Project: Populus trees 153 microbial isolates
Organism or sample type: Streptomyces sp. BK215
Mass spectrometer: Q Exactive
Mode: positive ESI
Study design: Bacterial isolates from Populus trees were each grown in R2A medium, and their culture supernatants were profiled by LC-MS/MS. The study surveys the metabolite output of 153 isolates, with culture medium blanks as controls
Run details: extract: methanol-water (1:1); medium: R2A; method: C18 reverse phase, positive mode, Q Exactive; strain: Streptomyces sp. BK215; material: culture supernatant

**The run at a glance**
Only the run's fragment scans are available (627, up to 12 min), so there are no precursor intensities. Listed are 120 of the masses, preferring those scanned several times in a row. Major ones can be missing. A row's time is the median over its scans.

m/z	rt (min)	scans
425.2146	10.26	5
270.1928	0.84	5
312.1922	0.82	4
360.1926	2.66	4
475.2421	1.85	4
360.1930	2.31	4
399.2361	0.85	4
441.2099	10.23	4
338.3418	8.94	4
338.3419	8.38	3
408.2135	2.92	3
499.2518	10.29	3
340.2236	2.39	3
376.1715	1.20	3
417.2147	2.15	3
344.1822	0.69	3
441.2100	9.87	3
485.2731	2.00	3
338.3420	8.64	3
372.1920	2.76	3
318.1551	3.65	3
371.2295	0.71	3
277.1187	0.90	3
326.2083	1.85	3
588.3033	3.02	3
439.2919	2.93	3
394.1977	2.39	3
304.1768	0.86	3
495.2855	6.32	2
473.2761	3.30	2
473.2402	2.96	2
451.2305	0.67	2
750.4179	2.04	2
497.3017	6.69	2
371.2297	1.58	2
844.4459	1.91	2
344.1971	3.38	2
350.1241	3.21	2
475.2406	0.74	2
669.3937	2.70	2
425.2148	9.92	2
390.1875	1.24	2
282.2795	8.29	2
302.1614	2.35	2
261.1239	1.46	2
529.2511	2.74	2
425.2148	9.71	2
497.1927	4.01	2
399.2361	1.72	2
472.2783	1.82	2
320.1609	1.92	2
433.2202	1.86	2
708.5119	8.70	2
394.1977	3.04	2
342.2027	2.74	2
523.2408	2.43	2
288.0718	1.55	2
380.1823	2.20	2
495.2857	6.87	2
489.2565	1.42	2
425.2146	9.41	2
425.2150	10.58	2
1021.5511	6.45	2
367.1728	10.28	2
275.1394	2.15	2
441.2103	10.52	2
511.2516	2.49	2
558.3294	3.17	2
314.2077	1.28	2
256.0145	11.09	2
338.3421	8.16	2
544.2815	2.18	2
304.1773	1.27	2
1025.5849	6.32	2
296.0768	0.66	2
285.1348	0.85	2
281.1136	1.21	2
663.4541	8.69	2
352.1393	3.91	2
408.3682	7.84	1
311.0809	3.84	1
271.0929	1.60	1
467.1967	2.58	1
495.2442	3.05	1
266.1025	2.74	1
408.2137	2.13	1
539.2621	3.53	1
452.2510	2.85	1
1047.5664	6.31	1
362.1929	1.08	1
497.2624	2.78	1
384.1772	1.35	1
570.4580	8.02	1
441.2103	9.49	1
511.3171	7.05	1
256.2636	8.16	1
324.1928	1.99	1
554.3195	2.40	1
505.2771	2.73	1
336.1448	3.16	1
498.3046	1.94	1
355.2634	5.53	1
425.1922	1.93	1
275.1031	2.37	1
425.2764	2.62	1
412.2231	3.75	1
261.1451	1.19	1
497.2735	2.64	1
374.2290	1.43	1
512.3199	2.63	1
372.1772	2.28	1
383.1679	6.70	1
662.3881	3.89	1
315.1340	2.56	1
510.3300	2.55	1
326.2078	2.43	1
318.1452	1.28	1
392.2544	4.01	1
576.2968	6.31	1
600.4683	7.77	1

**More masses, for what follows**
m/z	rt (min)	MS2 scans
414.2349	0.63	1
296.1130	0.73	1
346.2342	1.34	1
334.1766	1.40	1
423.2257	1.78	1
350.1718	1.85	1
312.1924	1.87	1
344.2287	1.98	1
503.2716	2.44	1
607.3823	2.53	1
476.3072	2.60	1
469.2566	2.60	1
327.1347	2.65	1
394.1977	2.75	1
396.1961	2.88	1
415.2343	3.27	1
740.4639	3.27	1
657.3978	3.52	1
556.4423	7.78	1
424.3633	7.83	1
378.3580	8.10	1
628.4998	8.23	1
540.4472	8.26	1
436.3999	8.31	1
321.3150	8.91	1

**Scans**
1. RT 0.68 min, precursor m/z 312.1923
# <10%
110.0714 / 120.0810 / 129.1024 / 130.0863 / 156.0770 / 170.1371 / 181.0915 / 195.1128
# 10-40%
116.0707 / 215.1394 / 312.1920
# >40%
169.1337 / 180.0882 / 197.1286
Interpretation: [M+H]+ of C15H25N3O4; probably Val-pro-pro, CC(C)C(N)C(=O)N1CCCC1C(=O)N1CCCC1C(=O)O or a near isomer. Estimated probability 0.73.
Possible structures for C15H25N3O4 [M+H]+ (probability):
- Val-pro-pro, CC(C)C(N)C(=O)N1CCCC1C(=O)N1CCCC1C(=O)O 0.48
- Pro-Val-Pro, CC(C)C(NC(=O)C1CCCN1)C(=O)N1CCCC1C(=O)O 0.05
- something else 0.47
Peaks:
- 110.0714: C5H8N3+
- 116.0707: C5H10NO2+
- 156.0770: C6H10N3O2+
- 169.1337: C9H17N2O+
- 197.1286: C10H17N2O2+
- 215.1394: C10H19N2O3+ (C5H7NO lost)
- 312.1920: C15H26N3O4+ (precursor)

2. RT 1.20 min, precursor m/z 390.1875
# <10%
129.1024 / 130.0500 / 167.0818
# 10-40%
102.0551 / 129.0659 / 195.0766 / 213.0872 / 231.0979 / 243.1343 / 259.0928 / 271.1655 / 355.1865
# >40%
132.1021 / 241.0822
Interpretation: Tentatively Glu-Ile-Glu, CCC(C)C(NC(=O)C(N)CCC(=O)O)C(=O)NC(CCC(=O)O)C(=O)O or a related isomer (C16H27N3O8, [M+H]+). Estimated probability 0.51.
Peaks:
- 102.0551: C4H8NO2+
- 129.0659: C5H9N2O2+
- 130.0500: C5H8NO3+
- 132.1021: C6H14NO2+
- 167.0818: C8H11N2O2+
- 195.0766: C9H11N2O3+
- 213.0872: C9H13N2O4+
- 231.0979: C9H15N2O5+
- 241.0822: C10H13N2O5+
- 243.1343: C11H19N2O4+
- 259.0928: C10H15N2O6+
- 271.1655: C13H23N2O4+

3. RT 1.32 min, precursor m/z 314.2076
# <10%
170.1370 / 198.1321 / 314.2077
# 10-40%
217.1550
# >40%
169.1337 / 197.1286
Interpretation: [M+H]+ of C15H27N3O4; probably Pro-Val-Val, CC(C)C(NC(=O)C(NC(=O)C1CCCN1)C(C)C)C(=O)O or a near isomer. Estimated probability 0.79. Likely class: Polypeptides.
Peaks:
- 169.1337: C9H17N2O+
- 197.1286: C10H17N2O2+
- 217.1550: C10H21N2O3+ (C5H7NO lost)
- 314.2077: C15H28N3O4+ (precursor)

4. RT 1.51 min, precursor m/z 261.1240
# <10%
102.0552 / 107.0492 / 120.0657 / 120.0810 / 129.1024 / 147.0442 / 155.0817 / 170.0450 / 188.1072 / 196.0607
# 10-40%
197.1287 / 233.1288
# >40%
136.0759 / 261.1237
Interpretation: [M+H]+ of C14H16N2O3: cyclo(tyrosyl-prolyl), O=C1NC(Cc2ccc(O)cc2)C(=O)N2CCCC12, or an isomer much like it. Estimated probability 0.94. Likely class: Carboxylic acids and derivatives.
Possible structures for C14H16N2O3 [M+H]+ (probability):
- cyclo(tyrosyl-prolyl), O=C1NC(Cc2ccc(O)cc2)C(=O)N2CCCC12 0.18
- something else 0.82
Peaks:
- 102.0552: C4H8NO2+
- 107.0492: C7H7O+
- 136.0759: C8H10NO+
- 147.0442: C9H7O2+
- 155.0817: C7H11N2O2+
- 188.1072: C12H14NO+ (C2H3NO2 lost)
- 233.1288: C13H17N2O2+ (CO lost)
- 261.1237: C14H17N2O3+ (precursor)

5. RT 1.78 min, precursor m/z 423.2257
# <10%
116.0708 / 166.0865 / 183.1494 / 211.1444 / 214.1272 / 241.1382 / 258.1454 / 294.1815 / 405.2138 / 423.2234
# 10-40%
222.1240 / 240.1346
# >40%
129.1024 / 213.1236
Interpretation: Tentatively Glu-Lys-Phe, NCCCCC(NC(=O)C(N)CCC(=O)O)C(=O)NC(Cc1ccccc1)C(=O)O or a related isomer (C20H30N4O6, [M+H]+). Estimated probability 0.51.
Possible structures for C20H30N4O6 [M+H]+ (probability):
- Glu-Lys-Phe, NCCCCC(NC(=O)C(N)CCC(=O)O)C(=O)NC(Cc1ccccc1)C(=O)O 0.22
- something else 0.78
Peaks:
- 116.0708: C5H10NO2+
- 183.1494: C10H19N2O+
- 211.1444: C11H19N2O2+
- 213.1236: C10H17N2O3+
- 222.1240: C11H16N3O2+
- 240.1346: C11H18N3O3+
- 258.1454: C11H20N3O4+
- 405.2138: C20H29N4O5+ (H2O lost)
- 423.2234: C20H31N4O6+ (precursor)

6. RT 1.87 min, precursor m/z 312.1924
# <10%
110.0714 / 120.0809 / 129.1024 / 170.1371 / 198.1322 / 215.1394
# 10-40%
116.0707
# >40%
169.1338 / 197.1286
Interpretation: Tentatively Pro-Val-Pro, CC(C)C(NC(=O)C1CCCN1)C(=O)N1CCCC1C(=O)O or a related isomer (C15H25N3O4, [M+H]+). Estimated probability 0.52. Likely class: Carboxylic acids and derivatives.
Possible structures for C15H25N3O4 [M+H]+ (probability):
- Pro-Val-Pro, CC(C)C(NC(=O)C1CCCN1)C(=O)N1CCCC1C(=O)O 0.30
- Val-pro-pro, CC(C)C(N)C(=O)N1CCCC1C(=O)N1CCCC1C(=O)O 0.11
- something else 0.59
Peaks:
- 116.0707: C5H10NO2+
- 169.1338: C9H17N2O+
- 197.1286: C10H17N2O2+

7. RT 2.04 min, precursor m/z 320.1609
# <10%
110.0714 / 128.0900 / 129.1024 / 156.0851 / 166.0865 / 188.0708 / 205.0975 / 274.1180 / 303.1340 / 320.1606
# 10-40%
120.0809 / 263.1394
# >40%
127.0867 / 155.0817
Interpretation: [M+H]+ of C16H21N3O4; probably Gly-Pro-Phe, NCC(=O)N1CCCC1C(=O)NC(Cc1ccccc1)C(=O)O or a near isomer. Estimated probability 0.74. Likely class: Polypeptides.
Peaks:
- 127.0867: C6H11N2O+
- 155.0817: C7H11N2O2+
- 166.0865: C9H12NO2+
- 188.0708: C11H10NO2+
- 263.1394: C14H19N2O3+ (C2H3NO lost)
- 303.1340: C16H19N2O4+ (NH3 lost)
- 320.1606: C16H22N3O4+ (precursor)

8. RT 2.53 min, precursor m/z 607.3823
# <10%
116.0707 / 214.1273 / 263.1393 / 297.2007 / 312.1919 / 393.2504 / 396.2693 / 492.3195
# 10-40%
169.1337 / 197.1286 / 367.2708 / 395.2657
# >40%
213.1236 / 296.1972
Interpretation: Tentatively CC(C)C(NC(=O)C1CCCN1)C(=O)NC(C(=O)NC(C(=O)N1CCCC1C(=O)N1CCCC1C(=O)O)C(C)C)C(C)C or a related isomer (C30H50N6O7, [M+H]+). Estimated probability 0.65. Likely class: Polypeptides.
Peaks:
- 116.0707: C5H10NO2+
- 169.1337: C9H17N2O+
- 197.1286: C10H17N2O2+
- 213.1236: C10H17N2O3+
- 263.1393: C14H19N2O3+
- 296.1972: C15H26N3O3+
- 312.1919: C15H26N3O4+
- 395.2657: C20H35N4O4+

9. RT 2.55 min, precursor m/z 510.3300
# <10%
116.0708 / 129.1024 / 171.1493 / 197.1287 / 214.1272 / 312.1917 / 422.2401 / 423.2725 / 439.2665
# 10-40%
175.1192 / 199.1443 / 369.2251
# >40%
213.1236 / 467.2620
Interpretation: Tentatively CC(C)C(N)C(=O)NC(C(=O)NC(C(=O)N1CCCC1C(=O)N1CCCC1C(=O)O)C(C)C)C(C)C or a related isomer (C25H43N5O6, [M+H]+). Estimated probability 0.51. Likely class: Polypeptides.
Possible structures for C25H43N5O6 [M+H]+ (probability):
- CC(C)C(N)C(=O)NC(C(=O)NC(C(=O)N1CCCC1C(=O)N1CCCC1C(=O)O)C(C)C)C(C)C 0.27
- something else 0.73
Peaks:
- 116.0708: C5H10NO2+
- 171.1493: C9H19N2O+
- 175.1192: C6H15N4O2+
- 197.1287: C10H17N2O2+
- 199.1443: C10H19N2O2+
- 213.1236: C10H17N2O3+
- 369.2251: C18H31N3O5+•

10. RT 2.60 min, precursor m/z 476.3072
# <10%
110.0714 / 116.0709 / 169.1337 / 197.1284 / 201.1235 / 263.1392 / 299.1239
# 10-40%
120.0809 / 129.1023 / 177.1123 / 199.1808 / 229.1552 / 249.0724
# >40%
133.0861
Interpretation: [M+NH4]+ of C20H42O11; probably decaethylene glycol, OCCOCCOCCOCCOCCOCCOCCOCCOCCOCCO or a near isomer. Estimated probability 0.79.
Possible structures for C20H42O11 [M+NH4]+ (probability):
- decaethylene glycol, OCCOCCOCCOCCOCCOCCOCCOCCOCCOCCO 0.36
- something else 0.64
Peaks:
- 133.0861: C6H13O3+
- 177.1123: C8H17O4+

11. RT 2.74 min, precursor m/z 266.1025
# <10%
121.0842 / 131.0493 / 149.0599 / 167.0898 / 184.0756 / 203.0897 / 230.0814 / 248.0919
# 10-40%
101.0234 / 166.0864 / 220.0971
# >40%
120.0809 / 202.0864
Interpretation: Likely N-succinyl-phenylalanine, O=C(O)CCC(=O)NC(Cc1ccccc1)C(=O)O (C13H15NO5, [M+H]+). Estimated probability 0.74. Likely class: Carboxylic acids and derivatives.
Possible structures for C13H15NO5 [M+H]+ (probability):
- N-succinyl-phenylalanine, O=C(O)CCC(=O)NC(Cc1ccccc1)C(=O)O 0.74
- something else 0.26
Peaks:
- 101.0234: C4H5O3+ (piece *C(=O)CCC(=O)O)
- 166.0864: C9H12NO2+ (piece *NC(Cc1ccccc1)C(=O)O)
- 202.0864: C12H12NO2+ (CH2O2 + H2O lost)
- 220.0971: C12H14NO3+ (CH2O2 lost)
- 230.0814: C13H12NO3+ (2 H2O lost)
- 248.0919: C13H14NO4+ (H2O lost)

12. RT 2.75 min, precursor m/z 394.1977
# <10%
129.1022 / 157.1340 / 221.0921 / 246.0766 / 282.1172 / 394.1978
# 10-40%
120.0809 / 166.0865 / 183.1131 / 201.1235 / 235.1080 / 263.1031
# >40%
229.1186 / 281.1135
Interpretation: Tentatively Leu-Asp-Phe, CC(C)CC(N)C(=O)NC(CC(=O)O)C(=O)NC(Cc1ccccc1)C(=O)O or a related isomer (C19H27N3O6, [M+H]+). Estimated probability 0.51.
Peaks:
- 157.1340: C8H17N2O+
- 166.0865: C9H12NO2+
- 183.1131: C9H15N2O2+
- 201.1235: C9H17N2O3+
- 229.1186: C10H17N2O4+
- 235.1080: C12H15N2O3+
- 246.0766: C13H12NO4+
- 263.1031: C13H15N2O4+
- 281.1135: C13H17N2O5+
- 394.1978: C19H28N3O6+ (precursor)

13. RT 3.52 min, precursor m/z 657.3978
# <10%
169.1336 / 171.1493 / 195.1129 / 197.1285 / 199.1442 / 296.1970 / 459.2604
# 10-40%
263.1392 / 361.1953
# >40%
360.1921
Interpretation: [M+H]+ of C34H52N6O7; probably CC(C)C(N)C(=O)NC(C(=O)NC(C(=O)N1CCCC1C(=O)N1CCCC1C(=O)NC(Cc1ccccc1)C(=O)O)C(C)C)C(C)C or a near isomer. Estimated probability 0.72. Likely class: Polypeptides.
Peaks:
- 197.1285: C10H17N2O2+
- 199.1442: C10H19N2O2+
- 263.1392: C14H19N2O3+
- 360.1921: C19H26N3O4+

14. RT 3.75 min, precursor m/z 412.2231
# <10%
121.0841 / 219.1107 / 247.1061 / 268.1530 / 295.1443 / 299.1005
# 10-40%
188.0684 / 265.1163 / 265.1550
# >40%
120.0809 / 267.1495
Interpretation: [M+H]+ of C23H29N3O4; probably Phe-Phe-Val, CC(C)C(NC(=O)C(Cc1ccccc1)NC(=O)C(N)Cc1ccccc1)C(=O)O or a near isomer. Estimated probability 0.73. Likely class: Carboxylic acids and derivatives.
Peaks:
- 265.1550: C14H21N2O3+
- 267.1495: C17H19N2O+
- 295.1443: C18H19N2O2+

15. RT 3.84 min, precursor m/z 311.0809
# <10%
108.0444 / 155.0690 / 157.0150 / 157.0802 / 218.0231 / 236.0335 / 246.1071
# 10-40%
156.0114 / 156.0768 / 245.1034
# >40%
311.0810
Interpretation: [M+H]+ of Sulfadimethoxine (C12H14N4O4S); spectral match. COc1cc(NS(=O)(=O)c2ccc(N)cc2)nc(OC)n1. Class: Benzene and substituted derivatives.
Peaks:
- 108.0444: C6H6NO+
- 156.0114: C6H6NO2S+ (piece *S(=O)(=O)c1ccc(N)cc1)
- 156.0768: C6H10N3O2+ (piece *Nc1cc(OC)nc(OC)n1)
- 218.0231: C6H8N3O4S+ (piece *S(=O)(=O)Nc1cc(OC)nc(OC)n1)
- 245.1034: C12H13N4O2+ (H2O2S lost)
- 311.0810: C12H15N4O4S+ (precursor)

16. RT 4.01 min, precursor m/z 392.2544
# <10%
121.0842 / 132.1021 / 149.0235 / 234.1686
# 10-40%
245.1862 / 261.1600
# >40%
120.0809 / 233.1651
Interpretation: Tentatively Phe-Leu-Leu, CC(C)CC(NC(=O)C(CC(C)C)NC(=O)C(N)Cc1ccccc1)C(=O)O or a related isomer (C21H33N3O4, [M+H]+). Estimated probability 0.53. Likely class: Polypeptides.
Possible structures for C21H33N3O4 [M+H]+ (probability):
- Phe-Leu-Leu, CC(C)CC(NC(=O)C(CC(C)C)NC(=O)C(N)Cc1ccccc1)C(=O)O 0.34
- Phe-Leu-Ile, CCC(C)C(NC(=O)C(CC(C)C)NC(=O)C(N)Cc1ccccc1)C(=O)O 0.14
- Phe-Ile-Leu, CCC(C)C(NC(=O)C(N)Cc1ccccc1)C(=O)NC(CC(C)C)C(=O)O 0.08
- Phe-Ile-Ile, CCC(C)C(NC(=O)C(NC(=O)C(N)Cc1ccccc1)C(C)CC)C(=O)O 0.05
- something else 0.39
Peaks:
- 233.1651: C14H21N2O+
- 245.1862: C12H25N2O3+
- 261.1600: C15H21N2O2+

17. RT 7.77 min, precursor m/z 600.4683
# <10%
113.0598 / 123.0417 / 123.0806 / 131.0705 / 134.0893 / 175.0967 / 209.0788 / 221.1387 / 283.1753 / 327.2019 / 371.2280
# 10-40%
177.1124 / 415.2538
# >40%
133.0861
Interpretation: [M+NH4]+ of C30H62O10; probably Polidocanol, CCCCCCCCCCCCOCCOCCOCCOCCOCCOCCOCCOCCOCCO or a near isomer. Estimated probability 0.75. Likely class: Organooxygen compounds.
Peaks:
- 123.0806: C8H11O+
- 133.0861: C6H13O3+
- 177.1124: C8H17O4+
- 221.1387: C10H21O5+
- 415.2538: C18H39O10+

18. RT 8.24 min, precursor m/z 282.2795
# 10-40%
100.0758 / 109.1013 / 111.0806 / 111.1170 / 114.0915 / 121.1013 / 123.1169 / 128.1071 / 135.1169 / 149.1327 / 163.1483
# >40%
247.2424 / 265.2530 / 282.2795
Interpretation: A weak lead: FA 18:1 amide, C18H35NO, [M+H]+. Estimated probability 0.52.
Peaks:
- 100.0758: C5H10NO+
- 109.1013: C8H13+
- 111.0806: C7H11O+
- 111.1170: C8H15+
- 114.0915: C6H12NO+
- 121.1013: C9H13+
- 123.1169: C9H15+
- 128.1071: C7H14NO+
- 135.1169: C10H15+
- 149.1327: C11H17+
- 247.2424: C18H31+ (H2O + NH3 lost)
- 265.2530: C18H33O+ (NH3 lost)
- 282.2795: C18H36NO+ (precursor)

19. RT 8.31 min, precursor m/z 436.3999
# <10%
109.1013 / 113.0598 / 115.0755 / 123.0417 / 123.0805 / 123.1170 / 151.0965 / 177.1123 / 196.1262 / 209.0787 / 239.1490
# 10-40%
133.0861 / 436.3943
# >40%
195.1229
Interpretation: Tentatively 2-[2-[2-(2-hexadecoxyethoxy)ethoxy]ethoxy]ethanol, CCCCCCCCCCCCCCCCOCCOCCOCCOCCO or a related isomer (C24H50O5, [M+NH4]+). Estimated probability 0.68. Likely class: Organooxygen compounds.
Peaks:
- 109.1013: C8H13+
- 113.0598: C6H9O2+
- 115.0755: C6H11O2+
- 123.0805: C8H11O+
- 123.1170: C9H15+
- 151.0965: C6H15O4+
- 195.1229: C8H19O5+

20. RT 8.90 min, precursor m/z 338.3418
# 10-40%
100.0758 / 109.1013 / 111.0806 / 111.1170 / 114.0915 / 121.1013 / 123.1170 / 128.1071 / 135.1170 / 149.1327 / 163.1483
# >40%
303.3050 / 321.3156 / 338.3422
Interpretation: Lipid FA 22:1 amide (C22H43NO, [M+H]+), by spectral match.
Peaks:
- 109.1013: C8H13+
- 111.1170: C8H15+
- 114.0915: C6H12NO+
- 121.1013: C9H13+
- 123.1170: C9H15+
- 128.1071: C7H14NO+
- 135.1170: C10H15+
- 149.1327: C11H17+
- 163.1483: C12H19+
- 303.3050: C22H39+ (H2O + NH3 lost)
- 321.3156: C22H41O+ (NH3 lost)
- 338.3422: C22H44NO+ (precursor)

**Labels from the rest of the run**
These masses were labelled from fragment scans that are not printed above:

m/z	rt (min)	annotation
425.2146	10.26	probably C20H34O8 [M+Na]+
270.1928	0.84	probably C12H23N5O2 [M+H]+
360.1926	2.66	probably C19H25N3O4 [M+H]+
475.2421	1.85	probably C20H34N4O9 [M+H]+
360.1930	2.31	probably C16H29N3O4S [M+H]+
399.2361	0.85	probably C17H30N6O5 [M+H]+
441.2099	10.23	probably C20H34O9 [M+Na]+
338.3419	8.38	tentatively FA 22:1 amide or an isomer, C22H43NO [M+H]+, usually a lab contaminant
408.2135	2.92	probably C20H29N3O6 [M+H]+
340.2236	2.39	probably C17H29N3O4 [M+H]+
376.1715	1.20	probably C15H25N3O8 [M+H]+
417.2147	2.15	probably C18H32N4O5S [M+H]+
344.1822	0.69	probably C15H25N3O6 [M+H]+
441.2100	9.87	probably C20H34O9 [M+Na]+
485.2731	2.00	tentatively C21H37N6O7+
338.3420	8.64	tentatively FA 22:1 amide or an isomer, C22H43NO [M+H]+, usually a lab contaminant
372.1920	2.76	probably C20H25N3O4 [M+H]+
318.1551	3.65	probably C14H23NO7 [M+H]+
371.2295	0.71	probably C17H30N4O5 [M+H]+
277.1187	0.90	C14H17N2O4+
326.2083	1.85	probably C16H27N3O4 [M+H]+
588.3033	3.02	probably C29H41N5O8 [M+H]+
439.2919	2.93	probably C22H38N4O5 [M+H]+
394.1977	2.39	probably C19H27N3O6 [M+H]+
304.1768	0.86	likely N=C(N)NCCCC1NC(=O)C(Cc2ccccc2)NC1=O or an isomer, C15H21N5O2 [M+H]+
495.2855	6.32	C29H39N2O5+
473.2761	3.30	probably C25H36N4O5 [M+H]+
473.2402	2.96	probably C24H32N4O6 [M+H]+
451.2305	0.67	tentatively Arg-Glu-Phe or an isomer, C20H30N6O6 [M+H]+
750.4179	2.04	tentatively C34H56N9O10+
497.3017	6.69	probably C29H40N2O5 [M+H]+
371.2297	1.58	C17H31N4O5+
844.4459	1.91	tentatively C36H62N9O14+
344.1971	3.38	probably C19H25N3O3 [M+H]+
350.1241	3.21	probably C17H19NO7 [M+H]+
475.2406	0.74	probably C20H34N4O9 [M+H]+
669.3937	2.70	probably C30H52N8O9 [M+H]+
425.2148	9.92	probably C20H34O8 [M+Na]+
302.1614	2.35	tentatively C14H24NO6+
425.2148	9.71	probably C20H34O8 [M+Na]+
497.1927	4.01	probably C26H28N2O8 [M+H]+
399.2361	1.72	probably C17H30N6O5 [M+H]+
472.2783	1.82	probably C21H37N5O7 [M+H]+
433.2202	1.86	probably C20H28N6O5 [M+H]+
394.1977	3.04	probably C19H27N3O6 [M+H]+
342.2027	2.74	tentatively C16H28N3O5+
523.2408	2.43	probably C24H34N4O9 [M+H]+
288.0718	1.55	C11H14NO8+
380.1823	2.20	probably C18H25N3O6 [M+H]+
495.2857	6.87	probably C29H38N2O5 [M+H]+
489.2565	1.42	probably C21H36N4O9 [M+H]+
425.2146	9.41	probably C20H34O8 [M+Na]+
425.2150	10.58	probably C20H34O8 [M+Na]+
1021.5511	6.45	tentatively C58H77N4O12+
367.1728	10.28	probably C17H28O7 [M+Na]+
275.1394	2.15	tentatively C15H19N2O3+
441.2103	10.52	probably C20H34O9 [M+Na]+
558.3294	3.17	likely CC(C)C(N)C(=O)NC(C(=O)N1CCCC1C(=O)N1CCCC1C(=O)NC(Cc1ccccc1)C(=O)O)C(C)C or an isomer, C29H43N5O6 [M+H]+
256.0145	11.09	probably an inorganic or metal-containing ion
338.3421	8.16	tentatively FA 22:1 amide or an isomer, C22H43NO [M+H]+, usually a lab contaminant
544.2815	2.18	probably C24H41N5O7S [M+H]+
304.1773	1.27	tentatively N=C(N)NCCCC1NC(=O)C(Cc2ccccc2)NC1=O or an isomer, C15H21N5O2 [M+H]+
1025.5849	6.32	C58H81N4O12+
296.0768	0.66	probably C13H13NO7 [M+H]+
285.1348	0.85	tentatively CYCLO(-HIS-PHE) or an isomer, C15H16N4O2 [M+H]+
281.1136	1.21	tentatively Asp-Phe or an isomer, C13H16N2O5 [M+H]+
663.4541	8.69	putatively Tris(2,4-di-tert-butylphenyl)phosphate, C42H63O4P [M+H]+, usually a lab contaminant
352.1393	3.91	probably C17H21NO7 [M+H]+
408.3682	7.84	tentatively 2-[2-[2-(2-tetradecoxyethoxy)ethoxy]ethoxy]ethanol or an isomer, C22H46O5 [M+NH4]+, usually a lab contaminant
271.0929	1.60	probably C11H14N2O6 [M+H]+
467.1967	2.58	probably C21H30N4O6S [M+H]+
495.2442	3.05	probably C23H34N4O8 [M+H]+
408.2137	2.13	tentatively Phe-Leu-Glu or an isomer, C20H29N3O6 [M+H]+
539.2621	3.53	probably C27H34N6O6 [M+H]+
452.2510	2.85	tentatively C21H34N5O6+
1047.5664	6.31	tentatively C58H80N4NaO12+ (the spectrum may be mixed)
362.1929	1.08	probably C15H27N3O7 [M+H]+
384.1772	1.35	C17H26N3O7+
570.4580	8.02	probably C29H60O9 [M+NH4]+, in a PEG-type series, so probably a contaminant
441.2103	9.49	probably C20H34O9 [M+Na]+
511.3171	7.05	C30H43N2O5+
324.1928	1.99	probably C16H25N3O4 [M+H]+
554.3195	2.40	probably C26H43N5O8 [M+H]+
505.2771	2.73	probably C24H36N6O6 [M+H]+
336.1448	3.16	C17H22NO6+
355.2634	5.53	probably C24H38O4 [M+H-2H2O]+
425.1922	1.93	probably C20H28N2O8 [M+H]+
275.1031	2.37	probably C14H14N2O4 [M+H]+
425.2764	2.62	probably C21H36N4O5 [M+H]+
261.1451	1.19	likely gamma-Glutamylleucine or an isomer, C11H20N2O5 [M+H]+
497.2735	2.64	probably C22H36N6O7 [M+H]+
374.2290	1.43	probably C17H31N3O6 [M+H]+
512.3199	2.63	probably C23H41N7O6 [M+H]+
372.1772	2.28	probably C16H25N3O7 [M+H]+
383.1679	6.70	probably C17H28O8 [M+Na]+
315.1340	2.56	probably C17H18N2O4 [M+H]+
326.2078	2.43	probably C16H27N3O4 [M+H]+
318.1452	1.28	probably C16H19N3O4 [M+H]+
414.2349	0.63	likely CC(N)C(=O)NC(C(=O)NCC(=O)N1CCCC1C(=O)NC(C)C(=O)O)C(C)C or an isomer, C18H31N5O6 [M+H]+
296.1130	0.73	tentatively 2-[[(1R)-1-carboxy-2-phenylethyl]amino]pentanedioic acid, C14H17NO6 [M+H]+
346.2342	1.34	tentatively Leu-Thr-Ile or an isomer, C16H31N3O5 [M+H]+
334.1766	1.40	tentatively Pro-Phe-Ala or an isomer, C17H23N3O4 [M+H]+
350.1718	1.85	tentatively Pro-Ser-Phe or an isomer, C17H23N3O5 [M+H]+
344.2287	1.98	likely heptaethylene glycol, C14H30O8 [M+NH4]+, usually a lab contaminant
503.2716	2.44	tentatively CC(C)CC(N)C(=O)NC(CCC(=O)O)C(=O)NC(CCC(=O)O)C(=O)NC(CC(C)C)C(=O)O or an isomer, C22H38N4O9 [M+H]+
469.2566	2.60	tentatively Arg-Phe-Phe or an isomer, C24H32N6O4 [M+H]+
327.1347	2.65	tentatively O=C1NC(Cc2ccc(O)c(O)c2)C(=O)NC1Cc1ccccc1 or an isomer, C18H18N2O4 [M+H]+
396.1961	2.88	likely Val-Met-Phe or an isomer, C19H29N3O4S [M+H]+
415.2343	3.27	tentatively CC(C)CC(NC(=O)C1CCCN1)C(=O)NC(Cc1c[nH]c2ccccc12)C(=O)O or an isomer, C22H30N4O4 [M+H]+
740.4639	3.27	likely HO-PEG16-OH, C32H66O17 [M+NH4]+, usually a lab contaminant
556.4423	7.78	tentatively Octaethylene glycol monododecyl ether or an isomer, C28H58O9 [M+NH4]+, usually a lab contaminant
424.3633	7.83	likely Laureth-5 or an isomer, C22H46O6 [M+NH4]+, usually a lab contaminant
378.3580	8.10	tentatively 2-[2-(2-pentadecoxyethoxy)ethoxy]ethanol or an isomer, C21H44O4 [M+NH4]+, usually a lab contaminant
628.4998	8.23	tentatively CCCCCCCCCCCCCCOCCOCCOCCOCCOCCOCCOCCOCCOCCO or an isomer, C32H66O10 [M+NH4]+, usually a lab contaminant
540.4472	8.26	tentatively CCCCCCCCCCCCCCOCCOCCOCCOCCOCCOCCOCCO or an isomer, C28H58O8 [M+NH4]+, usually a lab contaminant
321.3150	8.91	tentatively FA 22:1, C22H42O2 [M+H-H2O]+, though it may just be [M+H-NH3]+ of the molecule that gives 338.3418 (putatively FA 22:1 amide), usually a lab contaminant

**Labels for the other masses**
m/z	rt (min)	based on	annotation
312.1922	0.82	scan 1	likely Val-pro-pro or an isomer, C15H25N3O4 [M+H]+
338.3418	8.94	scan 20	putatively FA 22:1 amide, C22H43NO [M+H]+, usually a lab contaminant
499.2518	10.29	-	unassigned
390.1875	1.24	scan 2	tentatively Glu-Ile-Glu or an isomer, C16H27N3O8 [M+H]+
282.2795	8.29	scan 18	tentatively FA 18:1 amide, C18H35NO [M+H]+, usually a lab contaminant
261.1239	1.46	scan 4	cyclo(tyrosyl-prolyl) or an isomer, C14H16N2O3 [M+H]+
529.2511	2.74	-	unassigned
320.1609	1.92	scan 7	likely Gly-Pro-Phe or an isomer, C16H21N3O4 [M+H]+
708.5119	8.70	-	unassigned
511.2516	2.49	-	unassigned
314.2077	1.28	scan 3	likely Pro-Val-Val or an isomer, C15H27N3O4 [M+H]+
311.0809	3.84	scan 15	putatively Sulfadimethoxine, C12H14N4O4S [M+H]+, often an added standard
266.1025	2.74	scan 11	likely N-succinyl-phenylalanine, C13H15NO5 [M+H]+
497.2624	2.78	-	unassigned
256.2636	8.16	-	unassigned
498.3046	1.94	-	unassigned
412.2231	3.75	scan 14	likely Phe-Phe-Val or an isomer, C23H29N3O4 [M+H]+
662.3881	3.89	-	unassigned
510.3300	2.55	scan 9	tentatively CC(C)C(N)C(=O)NC(C(=O)NC(C(=O)N1CCCC1C(=O)N1CCCC1C(=O)O)C(C)C)C(C)C or an isomer, C25H43N5O6 [M+H]+
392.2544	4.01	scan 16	tentatively Phe-Leu-Leu or an isomer, C21H33N3O4 [M+H]+
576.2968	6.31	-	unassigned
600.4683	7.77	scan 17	likely Polidocanol or an isomer, C30H62O10 [M+NH4]+, usually a lab contaminant
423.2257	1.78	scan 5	tentatively Glu-Lys-Phe or an isomer, C20H30N4O6 [M+H]+
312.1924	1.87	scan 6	tentatively Pro-Val-Pro or an isomer, C15H25N3O4 [M+H]+
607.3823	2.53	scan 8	tentatively CC(C)C(NC(=O)C1CCCN1)C(=O)NC(C(=O)NC(C(=O)N1CCCC1C(=O)N1CCCC1C(=O)O)C(C)C)C(C)C or an isomer, C30H50N6O7 [M+H]+
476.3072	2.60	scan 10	likely decaethylene glycol or an isomer, C20H42O11 [M+NH4]+, usually a lab contaminant
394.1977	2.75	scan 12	tentatively Leu-Asp-Phe or an isomer, C19H27N3O6 [M+H]+
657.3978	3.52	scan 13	likely CC(C)C(N)C(=O)NC(C(=O)NC(C(=O)N1CCCC1C(=O)N1CCCC1C(=O)NC(Cc1ccccc1)C(=O)O)C(C)C)C(C)C or an isomer, C34H52N6O7 [M+H]+
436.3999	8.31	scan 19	tentatively 2-[2-[2-(2-hexadecoxyethoxy)ethoxy]ethoxy]ethanol or an isomer, C24H50O5 [M+NH4]+, usually a lab contaminant

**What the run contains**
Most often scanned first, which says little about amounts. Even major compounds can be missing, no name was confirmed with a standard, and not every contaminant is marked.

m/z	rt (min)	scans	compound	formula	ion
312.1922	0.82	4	likely Val-pro-pro or an isomer	C15H25N3O4	[M+H]+
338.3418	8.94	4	putatively FA 22:1 amide, usually a lab contaminant	C22H43NO	[M+H]+
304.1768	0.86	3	likely N=C(N)NCCCC1NC(=O)C(Cc2ccccc2)NC1=O or an isomer	C15H21N5O2	[M+H]+
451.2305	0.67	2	tentatively Arg-Glu-Phe or an isomer	C20H30N6O6	[M+H]+
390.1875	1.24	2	tentatively Glu-Ile-Glu or an isomer	C16H27N3O8	[M+H]+
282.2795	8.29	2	tentatively FA 18:1 amide, usually a lab contaminant	C18H35NO	[M+H]+
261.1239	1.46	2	cyclo(tyrosyl-prolyl) or an isomer	C14H16N2O3	[M+H]+
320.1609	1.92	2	likely Gly-Pro-Phe or an isomer	C16H21N3O4	[M+H]+
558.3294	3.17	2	likely CC(C)C(N)C(=O)NC(C(=O)N1CCCC1C(=O)N1CCCC1C(=O)NC(Cc1ccccc1)C(=O)O)C(C)C or an isomer	C29H43N5O6	[M+H]+
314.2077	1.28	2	likely Pro-Val-Val or an isomer	C15H27N3O4	[M+H]+
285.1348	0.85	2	tentatively CYCLO(-HIS-PHE) or an isomer	C15H16N4O2	[M+H]+
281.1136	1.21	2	tentatively Asp-Phe or an isomer	C13H16N2O5	[M+H]+
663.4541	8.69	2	putatively Tris(2,4-di-tert-butylphenyl)phosphate, usually a lab contaminant	C42H63O4P	[M+H]+
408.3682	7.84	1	tentatively 2-[2-[2-(2-tetradecoxyethoxy)ethoxy]ethoxy]ethanol or an isomer, usually a lab contaminant	C22H46O5	[M+NH4]+
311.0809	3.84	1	putatively Sulfadimethoxine, often an added standard	C12H14N4O4S	[M+H]+
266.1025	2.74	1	likely N-succinyl-phenylalanine	C13H15NO5	[M+H]+
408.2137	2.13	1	tentatively Phe-Leu-Glu or an isomer	C20H29N3O6	[M+H]+
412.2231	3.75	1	likely Phe-Phe-Val or an isomer	C23H29N3O4	[M+H]+
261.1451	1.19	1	likely gamma-Glutamylleucine or an isomer	C11H20N2O5	[M+H]+
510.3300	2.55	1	tentatively CC(C)C(N)C(=O)NC(C(=O)NC(C(=O)N1CCCC1C(=O)N1CCCC1C(=O)O)C(C)C)C(C)C or an isomer	C25H43N5O6	[M+H]+
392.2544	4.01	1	tentatively Phe-Leu-Leu or an isomer	C21H33N3O4	[M+H]+
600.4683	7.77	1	likely Polidocanol or an isomer, usually a lab contaminant	C30H62O10	[M+NH4]+
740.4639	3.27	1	likely HO-PEG16-OH, usually a lab contaminant	C32H66O17	[M+NH4]+
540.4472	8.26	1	tentatively CCCCCCCCCCCCCCOCCOCCOCCOCCOCCOCCOCCO or an isomer, usually a lab contaminant	C28H58O8	[M+NH4]+
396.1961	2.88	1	likely Val-Met-Phe or an isomer	C19H29N3O4S	[M+H]+
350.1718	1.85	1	tentatively Pro-Ser-Phe or an isomer	C17H23N3O5	[M+H]+
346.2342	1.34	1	tentatively Leu-Thr-Ile or an isomer	C16H31N3O5	[M+H]+
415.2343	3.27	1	tentatively CC(C)CC(NC(=O)C1CCCN1)C(=O)NC(Cc1c[nH]c2ccccc12)C(=O)O or an isomer	C22H30N4O4	[M+H]+
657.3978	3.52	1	likely CC(C)C(N)C(=O)NC(C(=O)NC(C(=O)N1CCCC1C(=O)N1CCCC1C(=O)NC(Cc1ccccc1)C(=O)O)C(C)C)C(C)C or an isomer	C34H52N6O7	[M+H]+
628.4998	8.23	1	tentatively CCCCCCCCCCCCCCOCCOCCOCCOCCOCCOCCOCCOCCOCCO or an isomer, usually a lab contaminant	C32H66O10	[M+NH4]+
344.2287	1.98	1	likely heptaethylene glycol, usually a lab contaminant	C14H30O8	[M+NH4]+
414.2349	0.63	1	likely CC(N)C(=O)NC(C(=O)NCC(=O)N1CCCC1C(=O)NC(C)C(=O)O)C(C)C or an isomer	C18H31N5O6	[M+H]+
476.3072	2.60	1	likely decaethylene glycol or an isomer, usually a lab contaminant	C20H42O11	[M+NH4]+
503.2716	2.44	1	tentatively CC(C)CC(N)C(=O)NC(CCC(=O)O)C(=O)NC(CCC(=O)O)C(=O)NC(CC(C)C)C(=O)O or an isomer	C22H38N4O9	[M+H]+
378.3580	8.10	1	tentatively 2-[2-(2-pentadecoxyethoxy)ethoxy]ethanol or an isomer, usually a lab contaminant	C21H44O4	[M+NH4]+
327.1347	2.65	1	tentatively O=C1NC(Cc2ccc(O)c(O)c2)C(=O)NC1Cc1ccccc1 or an isomer	C18H18N2O4	[M+H]+
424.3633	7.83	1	likely Laureth-5 or an isomer, usually a lab contaminant	C22H46O6	[M+NH4]+
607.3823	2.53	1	tentatively CC(C)C(NC(=O)C1CCCN1)C(=O)NC(C(=O)NC(C(=O)N1CCCC1C(=O)N1CCCC1C(=O)O)C(C)C)C(C)C or an isomer	C30H50N6O7	[M+H]+
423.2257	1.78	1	tentatively Glu-Lys-Phe or an isomer	C20H30N4O6	[M+H]+
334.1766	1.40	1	tentatively Pro-Phe-Ala or an isomer	C17H23N3O4	[M+H]+
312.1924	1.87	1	tentatively Pro-Val-Pro or an isomer	C15H25N3O4	[M+H]+
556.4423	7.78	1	tentatively Octaethylene glycol monododecyl ether or an isomer, usually a lab contaminant	C28H58O9	[M+NH4]+
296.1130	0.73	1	tentatively 2-[[(1R)-1-carboxy-2-phenylethyl]amino]pentanedioic acid	C14H17NO6	[M+H]+
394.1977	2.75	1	tentatively Leu-Asp-Phe or an isomer	C19H27N3O6	[M+H]+
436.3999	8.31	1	tentatively 2-[2-[2-(2-hexadecoxyethoxy)ethoxy]ethoxy]ethanol or an isomer, usually a lab contaminant	C24H50O5	[M+NH4]+
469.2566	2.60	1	tentatively Arg-Phe-Phe or an isomer	C24H32N6O4	[M+H]+